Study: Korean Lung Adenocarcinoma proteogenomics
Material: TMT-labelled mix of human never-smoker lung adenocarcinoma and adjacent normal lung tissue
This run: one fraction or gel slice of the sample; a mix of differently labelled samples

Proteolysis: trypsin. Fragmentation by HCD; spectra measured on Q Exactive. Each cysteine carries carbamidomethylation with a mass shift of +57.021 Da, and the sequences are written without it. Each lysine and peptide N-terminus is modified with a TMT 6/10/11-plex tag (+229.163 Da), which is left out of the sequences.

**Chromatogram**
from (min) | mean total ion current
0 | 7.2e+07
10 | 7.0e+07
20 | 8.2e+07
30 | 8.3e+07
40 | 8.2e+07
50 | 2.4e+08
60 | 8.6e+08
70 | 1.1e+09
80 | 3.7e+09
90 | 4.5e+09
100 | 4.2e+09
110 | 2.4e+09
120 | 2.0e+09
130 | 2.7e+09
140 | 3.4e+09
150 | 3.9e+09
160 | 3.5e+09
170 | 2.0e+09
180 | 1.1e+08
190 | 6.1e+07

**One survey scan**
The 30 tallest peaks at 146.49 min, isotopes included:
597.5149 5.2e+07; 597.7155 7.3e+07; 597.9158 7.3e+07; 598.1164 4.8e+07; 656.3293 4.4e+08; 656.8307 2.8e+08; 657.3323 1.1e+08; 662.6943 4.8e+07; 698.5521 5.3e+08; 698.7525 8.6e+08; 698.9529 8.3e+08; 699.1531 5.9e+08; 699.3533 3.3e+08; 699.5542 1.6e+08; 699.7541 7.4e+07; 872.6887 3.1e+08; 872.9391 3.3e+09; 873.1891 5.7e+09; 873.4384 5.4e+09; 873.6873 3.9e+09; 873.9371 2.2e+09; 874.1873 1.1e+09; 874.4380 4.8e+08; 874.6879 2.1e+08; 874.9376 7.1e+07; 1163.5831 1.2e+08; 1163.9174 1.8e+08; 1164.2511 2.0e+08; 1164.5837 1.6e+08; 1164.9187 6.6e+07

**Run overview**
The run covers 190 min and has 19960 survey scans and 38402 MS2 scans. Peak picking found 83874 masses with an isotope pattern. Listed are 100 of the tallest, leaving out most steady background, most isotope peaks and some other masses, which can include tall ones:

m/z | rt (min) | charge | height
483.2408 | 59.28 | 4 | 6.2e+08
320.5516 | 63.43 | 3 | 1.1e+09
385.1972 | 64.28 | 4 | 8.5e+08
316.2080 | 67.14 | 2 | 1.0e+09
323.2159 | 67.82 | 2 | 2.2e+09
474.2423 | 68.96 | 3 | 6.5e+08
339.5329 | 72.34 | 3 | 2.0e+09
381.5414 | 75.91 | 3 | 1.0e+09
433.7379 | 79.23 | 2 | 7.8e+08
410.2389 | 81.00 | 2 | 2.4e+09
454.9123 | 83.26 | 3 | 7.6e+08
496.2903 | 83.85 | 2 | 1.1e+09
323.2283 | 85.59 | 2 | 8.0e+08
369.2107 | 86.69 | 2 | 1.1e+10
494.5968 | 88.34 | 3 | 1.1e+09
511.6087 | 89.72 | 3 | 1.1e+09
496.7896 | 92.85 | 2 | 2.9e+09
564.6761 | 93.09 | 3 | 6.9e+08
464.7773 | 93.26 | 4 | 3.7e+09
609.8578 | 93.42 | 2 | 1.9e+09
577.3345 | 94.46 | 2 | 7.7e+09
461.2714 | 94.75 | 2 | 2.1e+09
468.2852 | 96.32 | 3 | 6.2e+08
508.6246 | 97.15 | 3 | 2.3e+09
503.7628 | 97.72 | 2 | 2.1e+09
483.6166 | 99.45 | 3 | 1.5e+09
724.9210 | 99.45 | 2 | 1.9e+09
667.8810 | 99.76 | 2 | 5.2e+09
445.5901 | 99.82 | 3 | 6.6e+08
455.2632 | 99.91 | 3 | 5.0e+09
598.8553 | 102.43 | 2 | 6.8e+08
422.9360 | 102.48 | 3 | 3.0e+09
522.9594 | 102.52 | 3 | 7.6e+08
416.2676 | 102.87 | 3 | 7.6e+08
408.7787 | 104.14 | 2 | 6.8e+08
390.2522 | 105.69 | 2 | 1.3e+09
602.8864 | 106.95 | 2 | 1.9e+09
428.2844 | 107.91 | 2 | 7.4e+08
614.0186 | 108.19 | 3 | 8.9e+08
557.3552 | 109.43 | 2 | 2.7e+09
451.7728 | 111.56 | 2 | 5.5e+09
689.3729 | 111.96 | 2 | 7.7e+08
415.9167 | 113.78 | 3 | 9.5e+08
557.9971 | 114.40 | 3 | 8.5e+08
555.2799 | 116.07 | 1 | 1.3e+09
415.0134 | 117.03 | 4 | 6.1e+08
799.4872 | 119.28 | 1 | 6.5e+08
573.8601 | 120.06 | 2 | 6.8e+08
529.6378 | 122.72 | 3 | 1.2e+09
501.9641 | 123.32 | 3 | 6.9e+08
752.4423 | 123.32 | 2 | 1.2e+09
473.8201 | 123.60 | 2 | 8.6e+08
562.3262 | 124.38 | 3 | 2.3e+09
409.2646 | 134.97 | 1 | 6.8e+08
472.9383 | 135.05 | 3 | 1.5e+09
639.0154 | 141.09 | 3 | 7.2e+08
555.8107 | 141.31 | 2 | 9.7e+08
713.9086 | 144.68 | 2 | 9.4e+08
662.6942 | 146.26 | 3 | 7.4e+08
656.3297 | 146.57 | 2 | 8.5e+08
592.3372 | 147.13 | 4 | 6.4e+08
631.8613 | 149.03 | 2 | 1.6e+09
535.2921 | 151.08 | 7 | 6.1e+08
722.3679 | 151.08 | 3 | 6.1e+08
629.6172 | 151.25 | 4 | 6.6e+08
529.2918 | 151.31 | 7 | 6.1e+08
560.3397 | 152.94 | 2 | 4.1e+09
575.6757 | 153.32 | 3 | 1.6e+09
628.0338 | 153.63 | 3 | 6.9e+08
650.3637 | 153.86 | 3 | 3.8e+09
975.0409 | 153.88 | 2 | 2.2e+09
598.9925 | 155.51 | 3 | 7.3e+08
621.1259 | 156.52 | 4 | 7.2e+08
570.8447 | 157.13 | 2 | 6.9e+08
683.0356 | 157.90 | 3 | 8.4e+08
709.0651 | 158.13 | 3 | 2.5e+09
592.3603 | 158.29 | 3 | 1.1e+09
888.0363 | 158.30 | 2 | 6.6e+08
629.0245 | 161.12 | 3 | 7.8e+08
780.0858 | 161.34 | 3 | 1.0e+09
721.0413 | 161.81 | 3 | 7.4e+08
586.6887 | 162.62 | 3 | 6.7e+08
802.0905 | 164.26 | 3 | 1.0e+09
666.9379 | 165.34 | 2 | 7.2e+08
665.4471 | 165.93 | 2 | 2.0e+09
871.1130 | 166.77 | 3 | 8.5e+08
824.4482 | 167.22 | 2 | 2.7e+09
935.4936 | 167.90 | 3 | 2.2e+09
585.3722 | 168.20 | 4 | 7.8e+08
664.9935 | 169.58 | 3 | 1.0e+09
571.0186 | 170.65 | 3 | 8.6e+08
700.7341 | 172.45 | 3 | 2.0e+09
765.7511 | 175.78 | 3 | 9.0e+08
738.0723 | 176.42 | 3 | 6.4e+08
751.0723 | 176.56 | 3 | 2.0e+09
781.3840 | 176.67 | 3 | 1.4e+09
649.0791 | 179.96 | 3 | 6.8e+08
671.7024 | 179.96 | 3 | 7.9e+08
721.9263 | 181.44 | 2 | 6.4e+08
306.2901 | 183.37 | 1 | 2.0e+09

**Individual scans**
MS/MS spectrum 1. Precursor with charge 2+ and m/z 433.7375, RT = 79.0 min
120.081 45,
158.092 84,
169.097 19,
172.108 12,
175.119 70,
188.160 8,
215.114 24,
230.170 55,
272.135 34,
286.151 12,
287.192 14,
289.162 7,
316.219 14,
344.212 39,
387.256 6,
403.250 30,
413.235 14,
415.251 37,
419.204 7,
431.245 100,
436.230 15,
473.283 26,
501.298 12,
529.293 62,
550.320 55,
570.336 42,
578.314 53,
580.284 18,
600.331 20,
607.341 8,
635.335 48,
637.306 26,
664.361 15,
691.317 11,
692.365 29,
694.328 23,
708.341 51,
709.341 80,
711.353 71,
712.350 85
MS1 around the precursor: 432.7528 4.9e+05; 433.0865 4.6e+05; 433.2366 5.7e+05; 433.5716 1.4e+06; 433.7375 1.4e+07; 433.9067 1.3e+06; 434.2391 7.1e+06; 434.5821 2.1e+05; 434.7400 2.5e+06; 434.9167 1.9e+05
Possible identities:
#1 GGSFGGR (98%)
Fragment assignments:
431.245: b(3)
158.092: y(1)-NH3
175.119: y(1)
550.320: a(4)
230.170: cleaved tag
578.314: b(4)
635.335: b(5)
120.081: imm. F
344.212: b(2)
272.135: y(3)-NH3
403.250: a(3)
215.114: y(2)-NH3
580.284: y(6)
436.230: y(4)
287.192: b(1)
413.235: b(3)-H2O
316.219: a(2)
607.341: a(5)
289.162: y(3)
419.204: y(4)-NH3

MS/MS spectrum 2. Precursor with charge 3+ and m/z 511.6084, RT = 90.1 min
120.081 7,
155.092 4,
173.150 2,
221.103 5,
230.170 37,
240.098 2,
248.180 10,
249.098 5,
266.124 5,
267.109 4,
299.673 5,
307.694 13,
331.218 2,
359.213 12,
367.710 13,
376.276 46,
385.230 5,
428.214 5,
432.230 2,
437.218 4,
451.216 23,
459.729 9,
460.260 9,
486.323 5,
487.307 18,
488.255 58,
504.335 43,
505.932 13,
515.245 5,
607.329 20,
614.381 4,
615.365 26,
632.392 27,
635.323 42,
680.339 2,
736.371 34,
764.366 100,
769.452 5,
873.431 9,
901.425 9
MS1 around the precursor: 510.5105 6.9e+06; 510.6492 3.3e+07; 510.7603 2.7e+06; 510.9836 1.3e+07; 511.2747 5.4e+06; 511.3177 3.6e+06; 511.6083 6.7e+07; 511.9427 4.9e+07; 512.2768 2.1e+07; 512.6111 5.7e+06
Possible identities:
#1 EEFEHQQK (99%)
Fragment assignments:
764.366: b(4)
488.255: b(2)
376.276: y(1)
504.335: y(2)
635.323: b(3)
230.170: cleaved tag
736.371: a(4)
632.392: y(3)
615.365: y(3)-NH3
451.216: b(5)^2
607.329: a(3)
487.307: y(2)-NH3
505.932: prec-NH3^3
359.213: b(1)
460.260: a(2)
901.425: b(5)
873.431: a(5)
120.081: imm. F
769.452: y(4)
486.323: y(2)-H2O
249.098: internal-EH-H2O
515.245: b(6)^2
266.124: internal-HQ
385.230: y(4)^2
614.381: y(3)-H2O
267.109: internal-EH
331.218: a(1)

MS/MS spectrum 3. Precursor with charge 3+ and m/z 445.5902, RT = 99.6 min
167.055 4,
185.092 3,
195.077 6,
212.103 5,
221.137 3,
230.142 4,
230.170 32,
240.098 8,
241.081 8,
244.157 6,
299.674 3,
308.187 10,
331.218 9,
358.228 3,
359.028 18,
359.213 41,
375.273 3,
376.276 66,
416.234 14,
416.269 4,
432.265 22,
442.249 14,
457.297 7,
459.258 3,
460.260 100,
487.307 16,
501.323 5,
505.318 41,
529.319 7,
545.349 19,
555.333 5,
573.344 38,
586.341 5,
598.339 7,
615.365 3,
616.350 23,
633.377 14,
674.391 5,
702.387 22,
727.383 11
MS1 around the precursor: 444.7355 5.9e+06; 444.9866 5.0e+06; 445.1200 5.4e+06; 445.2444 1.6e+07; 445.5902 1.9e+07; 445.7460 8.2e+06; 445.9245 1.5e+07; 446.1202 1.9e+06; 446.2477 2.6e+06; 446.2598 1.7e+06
Possible identities:
#1 ETIEQEK (99%)
Fragment assignments:
460.260: b(2)
376.276: y(1)
359.213: b(1)
505.318: y(2)
573.344: b(3)
230.170: cleaved tag
616.350: y(3)-NH3
432.265: a(2)
702.387: b(4)
545.349: a(3)
487.307: y(2)-H2O
633.377: y(3)
442.249: b(2)-H2O
308.187: y(3)-H2O^2
331.218: a(1)
244.157: y(2)-H2O^2
674.391: a(4)
555.333: b(3)-H2O
615.365: y(3)-H2O

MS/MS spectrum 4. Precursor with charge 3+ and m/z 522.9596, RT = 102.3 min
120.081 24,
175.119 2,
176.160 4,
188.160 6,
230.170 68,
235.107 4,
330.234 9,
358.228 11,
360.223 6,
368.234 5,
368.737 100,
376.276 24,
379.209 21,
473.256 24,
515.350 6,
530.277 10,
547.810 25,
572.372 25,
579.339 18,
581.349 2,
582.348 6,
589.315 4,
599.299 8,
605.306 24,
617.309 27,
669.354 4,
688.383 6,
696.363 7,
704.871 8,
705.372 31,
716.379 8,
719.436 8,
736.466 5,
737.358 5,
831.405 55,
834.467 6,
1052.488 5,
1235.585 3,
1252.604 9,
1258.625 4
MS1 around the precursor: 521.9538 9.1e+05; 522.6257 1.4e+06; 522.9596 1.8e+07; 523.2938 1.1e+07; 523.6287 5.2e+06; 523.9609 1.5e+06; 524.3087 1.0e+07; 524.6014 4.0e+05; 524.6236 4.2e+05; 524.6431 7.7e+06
Possible identities:
#1 QDGSVDFGRK (99%)
Fragment assignments:
368.737: y(4)^2
230.170: cleaved tag
831.405: b(6)
617.309: b(4)
572.372: y(3)-NH3
547.810: y(8)^2
473.256: b(2)
376.276: y(1)
120.081: imm. F
358.228: b(1)
530.277: b(3)
330.234: a(1)
599.299: b(4)-H2O
716.379: b(5)
719.436: y(4)-NH3
688.383: a(5)
834.467: y(5)-NH3
360.223: y(4)-NH3^2
515.350: y(2)-NH3
736.466: y(4)
589.315: a(4)

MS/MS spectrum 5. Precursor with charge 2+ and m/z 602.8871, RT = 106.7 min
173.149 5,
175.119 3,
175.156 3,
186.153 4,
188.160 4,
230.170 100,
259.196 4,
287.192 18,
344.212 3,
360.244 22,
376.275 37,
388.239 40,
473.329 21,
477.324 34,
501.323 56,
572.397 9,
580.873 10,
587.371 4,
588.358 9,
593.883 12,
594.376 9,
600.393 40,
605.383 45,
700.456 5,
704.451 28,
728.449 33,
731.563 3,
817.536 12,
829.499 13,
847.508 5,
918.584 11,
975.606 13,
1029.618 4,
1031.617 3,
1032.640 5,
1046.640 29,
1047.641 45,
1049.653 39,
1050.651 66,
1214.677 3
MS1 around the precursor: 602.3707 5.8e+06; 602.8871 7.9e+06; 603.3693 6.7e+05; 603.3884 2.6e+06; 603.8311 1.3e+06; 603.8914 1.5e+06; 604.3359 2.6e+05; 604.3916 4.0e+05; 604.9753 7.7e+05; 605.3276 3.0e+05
Possible identities:
#1 GTLVQTK (99%)
Fragment assignments:
230.170: cleaved tag
501.323: b(3)
605.383: y(3)
600.393: b(4)
388.239: b(2)
376.275: y(1)
477.324: y(2)
728.449: b(5)
704.451: y(4)
360.244: a(2)
473.329: a(3)
287.192: b(1)
829.499: b(6)
817.536: y(5)
593.883: prec-H2O^2
918.584: y(6)
588.358: y(3)-NH3
594.376: prec-NH3^2
572.397: a(4)
700.456: a(5)
259.196: a(1)
587.371: y(3)-H2O
344.212: y(4)-NH3^2

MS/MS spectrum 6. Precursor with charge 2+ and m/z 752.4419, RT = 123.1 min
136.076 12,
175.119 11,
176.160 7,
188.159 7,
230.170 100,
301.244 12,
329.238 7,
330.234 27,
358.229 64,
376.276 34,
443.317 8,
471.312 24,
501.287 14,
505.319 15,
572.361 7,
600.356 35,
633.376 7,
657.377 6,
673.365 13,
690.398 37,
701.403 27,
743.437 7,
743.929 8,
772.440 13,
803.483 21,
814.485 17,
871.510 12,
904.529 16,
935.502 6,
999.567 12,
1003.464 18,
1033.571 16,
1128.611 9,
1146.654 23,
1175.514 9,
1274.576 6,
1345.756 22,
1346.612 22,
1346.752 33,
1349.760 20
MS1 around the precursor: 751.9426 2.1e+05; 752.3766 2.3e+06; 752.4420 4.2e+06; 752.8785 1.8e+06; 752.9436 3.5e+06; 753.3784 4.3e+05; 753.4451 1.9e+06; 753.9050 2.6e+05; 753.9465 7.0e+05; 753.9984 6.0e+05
Possible identities:
#1 QLETLGQEK (99%)
Fragment assignments:
230.170: cleaved tag
358.229: b(1)
690.398: y(4)
600.356: b(3)
376.276: y(1)
701.403: b(4)
330.234: a(1)
471.312: b(2)
1146.654: y(8)
803.483: y(5)
814.485: b(5)
904.529: y(6)
1033.571: y(7)
505.319: y(2)
673.365: y(4)-NH3
999.567: b(7)
871.510: b(6)
1128.611: b(8)
743.929: prec-NH3^2
443.317: a(2)
572.361: a(3)
743.437: prec-H2O^2
633.376: y(3)

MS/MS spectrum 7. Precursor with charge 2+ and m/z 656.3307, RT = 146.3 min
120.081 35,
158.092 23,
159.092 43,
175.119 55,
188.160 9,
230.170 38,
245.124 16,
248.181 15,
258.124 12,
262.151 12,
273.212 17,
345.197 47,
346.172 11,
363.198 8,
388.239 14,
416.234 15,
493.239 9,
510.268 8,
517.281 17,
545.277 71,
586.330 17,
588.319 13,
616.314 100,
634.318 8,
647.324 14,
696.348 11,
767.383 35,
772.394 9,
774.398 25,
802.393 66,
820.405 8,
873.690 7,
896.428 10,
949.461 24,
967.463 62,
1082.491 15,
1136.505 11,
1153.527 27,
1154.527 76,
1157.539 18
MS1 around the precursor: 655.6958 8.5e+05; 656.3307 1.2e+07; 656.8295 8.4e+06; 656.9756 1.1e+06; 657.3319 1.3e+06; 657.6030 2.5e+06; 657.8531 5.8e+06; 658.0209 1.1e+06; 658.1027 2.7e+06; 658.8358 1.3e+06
Possible identities:
#1 DAEAWFTSR (99%)
Fragment assignments:
616.314: b(4)
545.277: b(3)
802.393: b(5)
967.463: y(8)
175.119: y(1)
345.197: b(1)
159.092: imm. W
230.170: cleaved tag
120.081: imm. F
767.383: y(6)
774.398: a(5)
949.461: b(6)
158.092: y(1)-NH3
517.281: a(3)
245.124: y(2)-NH3
416.234: b(2)
647.324: prec-H2O^2
388.239: a(2)
588.319: a(4)
258.124: internal-AW
262.151: y(2)
346.172: y(3)-NH3
696.348: y(5)
896.428: y(7)
493.239: y(4)-NH3
510.268: y(4)
363.198: y(3)

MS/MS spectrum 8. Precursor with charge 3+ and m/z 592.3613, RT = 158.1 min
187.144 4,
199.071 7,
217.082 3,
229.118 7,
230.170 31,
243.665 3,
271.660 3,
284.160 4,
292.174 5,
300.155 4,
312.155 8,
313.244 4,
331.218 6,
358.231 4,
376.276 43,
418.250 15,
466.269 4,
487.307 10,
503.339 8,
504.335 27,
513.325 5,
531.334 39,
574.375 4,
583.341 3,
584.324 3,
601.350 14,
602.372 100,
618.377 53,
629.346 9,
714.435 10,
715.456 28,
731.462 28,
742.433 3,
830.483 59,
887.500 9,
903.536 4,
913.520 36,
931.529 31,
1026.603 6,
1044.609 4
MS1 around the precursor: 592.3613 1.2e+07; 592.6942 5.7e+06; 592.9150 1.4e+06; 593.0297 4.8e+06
Possible identities:
#1 TSIAIDTIINQK (99%)
Fragment assignments:
602.372: b(4)
830.483: b(6)
618.377: y(3)
376.276: y(1)
531.334: b(3)
913.520: b(7)-H2O
230.170: cleaved tag
931.529: b(7)
715.456: b(5)
731.462: y(4)
504.335: y(2)
418.250: b(2)
601.350: y(3)-NH3
714.435: y(4)-NH3
487.307: y(2)-NH3
503.339: a(3)
199.071: internal-DT-H2O
229.118: internal-ID
331.218: b(1)
1026.603: b(8)-H2O
513.325: b(3)-H2O
300.155: internal-AID
903.536: a(7)
574.375: a(4)
1044.609: b(8)
217.082: internal-DT

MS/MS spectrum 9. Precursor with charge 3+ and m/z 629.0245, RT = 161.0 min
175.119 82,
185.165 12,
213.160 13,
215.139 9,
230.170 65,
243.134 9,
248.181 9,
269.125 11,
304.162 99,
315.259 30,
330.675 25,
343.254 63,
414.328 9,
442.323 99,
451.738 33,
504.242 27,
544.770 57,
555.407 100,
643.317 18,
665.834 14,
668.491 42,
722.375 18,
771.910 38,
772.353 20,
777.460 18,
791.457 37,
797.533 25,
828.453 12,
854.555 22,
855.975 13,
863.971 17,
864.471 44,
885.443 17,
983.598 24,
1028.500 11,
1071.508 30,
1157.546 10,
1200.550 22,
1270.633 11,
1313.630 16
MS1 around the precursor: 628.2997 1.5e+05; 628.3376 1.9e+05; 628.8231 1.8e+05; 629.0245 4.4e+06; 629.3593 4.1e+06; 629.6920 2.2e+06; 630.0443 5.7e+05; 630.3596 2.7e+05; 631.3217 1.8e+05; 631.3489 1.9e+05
Possible identities:
#1 LVILEGELERAEER (99%)
Fragment assignments:
555.407: b(3)
304.162: y(2)
442.323: b(2)
175.119: y(1)
230.170: cleaved tag
343.254: b(1)
544.770: y(9)^2
668.491: b(4)
771.910: y(13)^2
791.457: b(12)^2
451.738: y(7)^2
1071.508: y(9)-NH3
315.259: a(1)
504.242: y(4)
330.675: y(5)^2
797.533: b(5)
983.598: b(7)
854.555: b(6)
1200.550: y(10)-NH3
772.353: y(6)-NH3
722.375: y(12)^2
643.317: y(5)-NH3
885.443: y(7)-NH3
1313.630: y(11)-NH3
665.834: y(11)^2
213.160: internal-VI
855.975: b(13)^2
185.165: internal-VI-CO
243.134: internal-LE
215.139: internal-LE-CO
414.328: a(2)

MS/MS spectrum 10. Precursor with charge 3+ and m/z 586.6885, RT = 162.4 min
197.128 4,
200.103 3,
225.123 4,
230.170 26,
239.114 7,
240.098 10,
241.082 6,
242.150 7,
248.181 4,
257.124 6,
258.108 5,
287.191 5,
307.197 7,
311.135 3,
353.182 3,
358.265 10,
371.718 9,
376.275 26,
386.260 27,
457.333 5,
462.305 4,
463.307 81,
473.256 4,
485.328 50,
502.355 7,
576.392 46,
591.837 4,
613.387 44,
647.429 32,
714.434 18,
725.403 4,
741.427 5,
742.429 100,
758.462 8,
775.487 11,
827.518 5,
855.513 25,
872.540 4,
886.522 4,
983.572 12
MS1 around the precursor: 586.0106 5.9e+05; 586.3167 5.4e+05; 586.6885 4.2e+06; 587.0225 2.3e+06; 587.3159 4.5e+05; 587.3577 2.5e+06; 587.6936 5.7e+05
Possible identities:
#1 GVVQELQQAISK (99%)
Fragment assignments:
742.429: b(5)
463.307: y(2)
485.328: b(3)
576.392: y(3)
613.387: b(4)
647.429: y(4)
386.260: b(2)
230.170: cleaved tag
376.275: y(1)
855.513: b(6)
714.434: a(5)
983.572: b(7)
775.487: y(5)
358.265: a(2)
240.098: internal-QE-H2O
758.462: y(5)-NH3
242.150: internal-LQ
257.124: internal-QQ
287.191: b(1)
827.518: a(6)
258.108: internal-QE
457.333: a(3)
725.403: b(5)-NH3
886.522: y(6)-NH3
200.103: internal-QA

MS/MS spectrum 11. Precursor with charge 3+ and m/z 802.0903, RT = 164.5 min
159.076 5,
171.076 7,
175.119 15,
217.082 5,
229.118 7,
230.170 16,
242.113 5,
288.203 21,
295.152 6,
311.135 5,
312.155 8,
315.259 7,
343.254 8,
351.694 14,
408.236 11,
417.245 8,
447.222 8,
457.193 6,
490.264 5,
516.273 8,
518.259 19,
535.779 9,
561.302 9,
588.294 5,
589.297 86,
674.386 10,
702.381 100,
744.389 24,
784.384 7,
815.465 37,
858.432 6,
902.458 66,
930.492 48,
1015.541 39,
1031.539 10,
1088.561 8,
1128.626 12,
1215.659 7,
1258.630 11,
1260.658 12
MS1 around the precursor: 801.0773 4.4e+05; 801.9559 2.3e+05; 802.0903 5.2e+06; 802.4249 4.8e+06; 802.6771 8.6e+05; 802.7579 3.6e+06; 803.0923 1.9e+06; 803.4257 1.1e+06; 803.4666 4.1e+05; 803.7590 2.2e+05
Possible identities:
#1 GCAAILDTGTSLITGPTEEIR (99%)
Fragment assignments:
702.381: b(5)
589.297: b(4)
902.458: y(8)
930.492: b(7)
1015.541: y(9)
815.465: b(6)
744.389: y(6)
288.203: y(2)
518.259: b(3)
230.170: cleaved tag
175.119: y(1)
1128.626: y(10)
1258.630: b(11)-H2O
1031.539: b(8)
674.386: a(5)
561.302: a(4)
417.245: y(3)
447.222: b(2)
1088.561: b(9)
229.118: internal-LD
1215.659: y(11)
784.384: y(7)-NH3
457.193: internal-PTEE
217.082: internal-DT
490.264: a(3)
159.076: internal-TG

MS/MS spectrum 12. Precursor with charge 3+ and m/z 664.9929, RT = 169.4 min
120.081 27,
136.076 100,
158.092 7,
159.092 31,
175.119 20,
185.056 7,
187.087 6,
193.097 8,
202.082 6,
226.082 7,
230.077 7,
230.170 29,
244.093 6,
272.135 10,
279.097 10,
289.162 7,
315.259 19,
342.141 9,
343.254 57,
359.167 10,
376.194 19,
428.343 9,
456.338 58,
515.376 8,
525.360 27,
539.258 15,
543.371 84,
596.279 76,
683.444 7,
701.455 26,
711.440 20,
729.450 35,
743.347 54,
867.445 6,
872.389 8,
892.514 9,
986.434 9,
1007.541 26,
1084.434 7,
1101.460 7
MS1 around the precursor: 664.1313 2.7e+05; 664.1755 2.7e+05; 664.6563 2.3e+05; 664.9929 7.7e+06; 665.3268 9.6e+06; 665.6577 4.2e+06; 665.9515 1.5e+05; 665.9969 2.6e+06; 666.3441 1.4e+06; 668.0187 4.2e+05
Possible identities:
#1 LISWYDNEFGYSNR (99%)
Fragment assignments:
136.076: imm. Y
543.371: b(3)
596.279: y(5)
456.338: b(2)
343.254: b(1)
743.347: y(6)
729.450: b(4)
159.092: imm. W
230.170: cleaved tag
120.081: imm. F
525.360: b(3)-H2O
1007.541: b(6)
701.455: a(4)
711.440: b(4)-H2O
175.119: y(1)
315.259: a(1)
376.194: y(3)
539.258: y(4)
272.135: y(2)-NH3
359.167: y(3)-NH3
279.097: internal-YD
986.434: y(8)
892.514: b(5)
428.343: a(2)
872.389: y(7)
515.376: a(3)
226.082: internal-NE-H2O
1101.460: y(9)
158.092: y(1)-NH3
230.077: internal-DN
1084.434: y(9)-NH3
289.162: y(2)
202.082: internal-SN
244.093: internal-NE

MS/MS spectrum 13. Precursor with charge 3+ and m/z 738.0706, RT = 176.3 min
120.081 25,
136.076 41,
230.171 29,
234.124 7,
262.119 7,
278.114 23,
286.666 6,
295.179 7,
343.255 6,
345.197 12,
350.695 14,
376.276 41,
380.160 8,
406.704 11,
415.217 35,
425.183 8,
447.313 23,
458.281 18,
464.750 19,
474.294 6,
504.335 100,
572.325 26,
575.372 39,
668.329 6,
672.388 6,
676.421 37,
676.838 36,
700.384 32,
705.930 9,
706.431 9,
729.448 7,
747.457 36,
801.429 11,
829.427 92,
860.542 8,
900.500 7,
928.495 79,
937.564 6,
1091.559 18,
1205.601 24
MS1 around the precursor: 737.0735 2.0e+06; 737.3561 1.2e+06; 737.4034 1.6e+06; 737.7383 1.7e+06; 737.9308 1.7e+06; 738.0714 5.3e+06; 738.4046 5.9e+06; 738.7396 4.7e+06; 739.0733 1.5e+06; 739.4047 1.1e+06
Possible identities:
#1 DINQEVYNFLATAGAK (99%)
Fragment assignments:
504.335: y(3)
829.427: b(5)
928.495: b(6)
376.276: y(1)
136.076: imm. Y
575.372: y(4)
676.421: y(5)
747.457: y(6)
700.384: b(4)
230.171: cleaved tag
572.325: b(3)
120.081: imm. F
1205.601: b(8)
447.313: y(2)
278.114: internal-YN
458.281: b(2)
1091.559: b(7)
345.197: b(1)
801.429: a(5)
860.542: y(7)
425.183: internal-YNF
729.448: y(6)-H2O
234.124: internal-NF-CO
900.500: a(6)
262.119: internal-NF
672.388: a(4)

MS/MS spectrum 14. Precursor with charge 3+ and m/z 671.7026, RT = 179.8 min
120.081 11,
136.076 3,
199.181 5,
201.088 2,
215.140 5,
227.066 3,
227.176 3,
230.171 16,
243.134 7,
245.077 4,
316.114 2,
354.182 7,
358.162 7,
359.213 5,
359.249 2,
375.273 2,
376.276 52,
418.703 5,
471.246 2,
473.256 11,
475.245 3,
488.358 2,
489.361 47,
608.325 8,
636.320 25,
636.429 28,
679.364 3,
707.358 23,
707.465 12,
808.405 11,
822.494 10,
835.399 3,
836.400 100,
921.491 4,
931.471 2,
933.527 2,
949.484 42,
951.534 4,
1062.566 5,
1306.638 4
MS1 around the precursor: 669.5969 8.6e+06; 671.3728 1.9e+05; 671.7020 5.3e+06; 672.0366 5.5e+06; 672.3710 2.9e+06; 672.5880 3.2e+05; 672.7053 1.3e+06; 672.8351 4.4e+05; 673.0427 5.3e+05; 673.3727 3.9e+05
Possible identities:
#1 ENYAELLEDAFLK (99%)
Fragment assignments:
836.400: b(5)
376.276: y(1)
489.361: y(2)
949.484: b(6)
636.429: y(3)
636.320: b(3)
707.358: b(4)
230.171: cleaved tag
707.465: y(4)
473.256: b(2)
808.405: a(5)
120.081: imm. F
822.494: y(5)
608.325: a(3)
358.162: internal-LED
243.134: internal-EL
215.140: internal-EL-CO
1062.566: b(7)
359.213: b(1)
199.181: internal-LL-CO
921.491: a(6)
1306.638: b(9)
245.077: internal-ED
951.534: y(6)
679.364: a(4)
227.176: internal-LL
227.066: internal-ED-H2O
136.076: imm. Y
933.527: y(6)-H2O
359.249: y(1)-NH3
471.246: internal-LLED
201.088: internal-AE
931.471: b(6)-H2O
316.114: internal-EDA

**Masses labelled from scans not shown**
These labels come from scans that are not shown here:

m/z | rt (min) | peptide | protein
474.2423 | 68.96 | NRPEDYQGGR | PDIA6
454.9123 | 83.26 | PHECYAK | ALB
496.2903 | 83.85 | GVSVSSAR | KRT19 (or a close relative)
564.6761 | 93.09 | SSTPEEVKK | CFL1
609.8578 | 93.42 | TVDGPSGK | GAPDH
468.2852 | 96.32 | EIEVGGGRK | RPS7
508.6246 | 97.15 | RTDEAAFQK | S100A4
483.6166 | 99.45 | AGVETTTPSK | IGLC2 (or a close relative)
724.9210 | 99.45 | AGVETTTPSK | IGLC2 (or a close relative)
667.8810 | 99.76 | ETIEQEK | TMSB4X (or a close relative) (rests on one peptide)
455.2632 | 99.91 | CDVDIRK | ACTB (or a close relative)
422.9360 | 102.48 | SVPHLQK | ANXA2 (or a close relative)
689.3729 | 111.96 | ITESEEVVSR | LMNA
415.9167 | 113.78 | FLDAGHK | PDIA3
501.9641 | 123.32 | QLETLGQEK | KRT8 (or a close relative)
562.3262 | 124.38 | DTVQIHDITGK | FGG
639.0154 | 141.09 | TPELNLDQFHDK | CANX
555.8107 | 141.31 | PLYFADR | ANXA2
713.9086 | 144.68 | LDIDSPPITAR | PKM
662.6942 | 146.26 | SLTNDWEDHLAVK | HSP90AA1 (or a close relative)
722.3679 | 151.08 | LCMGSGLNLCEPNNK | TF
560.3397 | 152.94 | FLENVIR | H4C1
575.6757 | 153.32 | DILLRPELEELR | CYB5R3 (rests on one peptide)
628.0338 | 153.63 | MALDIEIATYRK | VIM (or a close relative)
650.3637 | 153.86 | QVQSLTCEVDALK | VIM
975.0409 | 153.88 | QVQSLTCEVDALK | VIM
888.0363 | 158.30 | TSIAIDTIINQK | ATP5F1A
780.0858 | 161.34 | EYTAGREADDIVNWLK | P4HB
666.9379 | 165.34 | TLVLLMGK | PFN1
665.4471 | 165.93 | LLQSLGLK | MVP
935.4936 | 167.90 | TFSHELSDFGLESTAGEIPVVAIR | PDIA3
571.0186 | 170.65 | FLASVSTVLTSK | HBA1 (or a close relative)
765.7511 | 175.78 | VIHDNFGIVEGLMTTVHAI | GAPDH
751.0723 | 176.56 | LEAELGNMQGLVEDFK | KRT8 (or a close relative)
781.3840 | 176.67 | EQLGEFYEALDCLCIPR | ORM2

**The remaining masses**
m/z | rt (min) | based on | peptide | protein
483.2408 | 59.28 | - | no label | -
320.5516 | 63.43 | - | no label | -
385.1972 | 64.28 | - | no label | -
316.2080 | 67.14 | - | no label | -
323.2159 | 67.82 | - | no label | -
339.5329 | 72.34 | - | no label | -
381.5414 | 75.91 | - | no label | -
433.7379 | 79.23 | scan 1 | GGSFGGR | HNRNPA3
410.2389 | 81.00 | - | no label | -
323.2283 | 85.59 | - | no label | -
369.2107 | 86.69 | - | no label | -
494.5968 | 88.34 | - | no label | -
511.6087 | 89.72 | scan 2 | EEFEHQQK | HSPA8
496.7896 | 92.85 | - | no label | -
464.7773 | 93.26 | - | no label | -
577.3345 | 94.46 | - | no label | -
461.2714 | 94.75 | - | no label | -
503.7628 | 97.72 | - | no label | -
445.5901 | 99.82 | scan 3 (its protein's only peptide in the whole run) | ETIEQEK | TMSB4X (or a close relative) (rests on one peptide)
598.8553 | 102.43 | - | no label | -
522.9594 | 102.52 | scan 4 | QDGSVDFGRK | FGB
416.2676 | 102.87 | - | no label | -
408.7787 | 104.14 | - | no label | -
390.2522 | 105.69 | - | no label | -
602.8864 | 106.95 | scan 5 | GTLVQTK | H1-4 (or a close relative)
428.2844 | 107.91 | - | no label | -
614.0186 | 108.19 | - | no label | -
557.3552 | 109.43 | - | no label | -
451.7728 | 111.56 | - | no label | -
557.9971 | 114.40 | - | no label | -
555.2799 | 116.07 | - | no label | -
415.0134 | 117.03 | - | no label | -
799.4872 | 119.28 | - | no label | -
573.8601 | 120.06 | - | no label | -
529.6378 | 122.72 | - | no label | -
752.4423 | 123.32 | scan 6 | QLETLGQEK | KRT8 (or a close relative)
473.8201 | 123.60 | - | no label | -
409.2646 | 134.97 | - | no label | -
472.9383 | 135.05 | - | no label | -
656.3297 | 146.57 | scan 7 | DAEAWFTSR | KRT19 (or a close relative)
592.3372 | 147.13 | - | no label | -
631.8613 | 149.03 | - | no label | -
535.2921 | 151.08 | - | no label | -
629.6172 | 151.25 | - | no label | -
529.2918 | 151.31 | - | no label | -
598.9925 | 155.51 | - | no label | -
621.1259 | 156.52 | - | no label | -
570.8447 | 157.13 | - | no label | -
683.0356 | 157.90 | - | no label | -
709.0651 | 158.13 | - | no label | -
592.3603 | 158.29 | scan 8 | TSIAIDTIINQK | ATP5F1A
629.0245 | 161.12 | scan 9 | LVILEGELERAEER | TPM4
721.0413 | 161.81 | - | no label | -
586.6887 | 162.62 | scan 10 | GVVQELQQAISK | EEF1D
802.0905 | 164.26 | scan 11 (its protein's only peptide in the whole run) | GCAAILDTGTSLITGPTEEIR | NAPSA (rests on one peptide)
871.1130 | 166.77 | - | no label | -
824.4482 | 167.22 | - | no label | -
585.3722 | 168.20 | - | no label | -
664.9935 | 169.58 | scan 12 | LISWYDNEFGYSNR | GAPDH
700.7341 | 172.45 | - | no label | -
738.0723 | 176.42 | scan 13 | DINQEVYNFLATAGAK | ACO2
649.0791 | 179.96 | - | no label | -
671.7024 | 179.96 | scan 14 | ENYAELLEDAFLK | COL6A1
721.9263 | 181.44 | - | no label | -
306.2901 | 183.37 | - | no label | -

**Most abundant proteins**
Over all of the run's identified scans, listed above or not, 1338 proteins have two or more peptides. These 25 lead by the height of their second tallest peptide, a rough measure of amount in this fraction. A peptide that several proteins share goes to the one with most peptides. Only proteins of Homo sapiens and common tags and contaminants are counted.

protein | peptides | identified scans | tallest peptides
Actin, cytoplasmic 1 (ACTB, P60709) | 29 | 68 | 5.0e+09 3.7e+09 1.3e+08
Glyceraldehyde-3-phosphate dehydrogenase (GAPDH, P04406) | 18 | 41 | 2.9e+09 1.9e+09 1.0e+09
Annexin A2 (ANXA2, P07355) | 12 | 31 | 3.0e+09 1.6e+09 9.7e+08
Keratin, type II cytoskeletal 8 (KRT8, P05787) | 22 | 49 | 2.0e+09 1.2e+09 1.1e+08
Albumin (ALB, P02768) | 59 | 105 | 3.3e+09 1.0e+09 7.6e+08
Protein disulfide-isomerase A3 (PDIA3, P30101) | 9 | 18 | 2.2e+09 9.5e+08 3.6e+07
Keratin, type I cytoskeletal 19 (KRT19, P08727) | 16 | 23 | 1.1e+09 8.5e+08 7.5e+07
Vimentin (VIM, P08670) | 30 | 50 | 3.8e+09 6.9e+08 2.7e+08
Moesin (MSN, P26038) | 10 | 18 | 7.4e+08 5.7e+08 2.7e+07
Pyruvate kinase PKM (PKM, P14618) | 18 | 31 | 9.4e+08 5.4e+08 1.1e+08
Myosin-9 (MYH9, P35579) | 41 | 56 | 4.7e+08 4.7e+08 3.1e+08
Fibrinogen gamma chain (FGG, P02679) | 5 | 12 | 2.3e+09 4.6e+08 9.1e+07
Histone H2AX (H2AX, P16104) (or a close relative) | 7 | 13 | 5.7e+09 4.4e+08 3.9e+08
Hemoglobin subunit alpha (HBA1, P69905) | 8 | 28 | 8.6e+08 4.0e+08 1.0e+08
Alpha-actinin-4 (ACTN4, O43707) | 16 | 28 | 4.8e+08 3.9e+08 2.0e+08
Alpha-1-antitrypsin (SERPINA1, P01009) | 13 | 28 | 5.2e+08 3.6e+08 2.6e+08
Fibronectin (FN1, P02751) | 20 | 23 | 4.6e+08 3.5e+08 8.1e+07
Plectin (PLEC, Q15149) | 51 | 68 | 4.0e+08 3.2e+08 2.4e+08
Heterogeneous nuclear ribonucleoproteins A2/B1 (HNRNPA2B1, P22626) | 9 | 17 | 5.7e+08 3.0e+08 7.0e+07
Calnexin (CANX, P27824) | 7 | 12 | 7.2e+08 3.0e+08 9.1e+06
Collagen alpha-3(VI) chain (COL6A3, P12111) | 30 | 41 | 5.7e+08 2.6e+08 7.9e+07
ATP synthase F(1) complex subunit alpha, mitochondrial (ATP5F1A, P25705) | 8 | 15 | 1.1e+09 2.4e+08 1.6e+08
Tropomyosin alpha-4 chain (TPM4, P67936) | 5 | 13 | 7.8e+08 2.4e+08 4.3e+06
Protein S100-A8 (S100A8, P05109) | 2 | 4 | 4.7e+08 2.4e+08
Malate dehydrogenase, cytoplasmic (MDH1, P40925) | 5 | 9 | 3.3e+08 2.2e+08 4.0e+07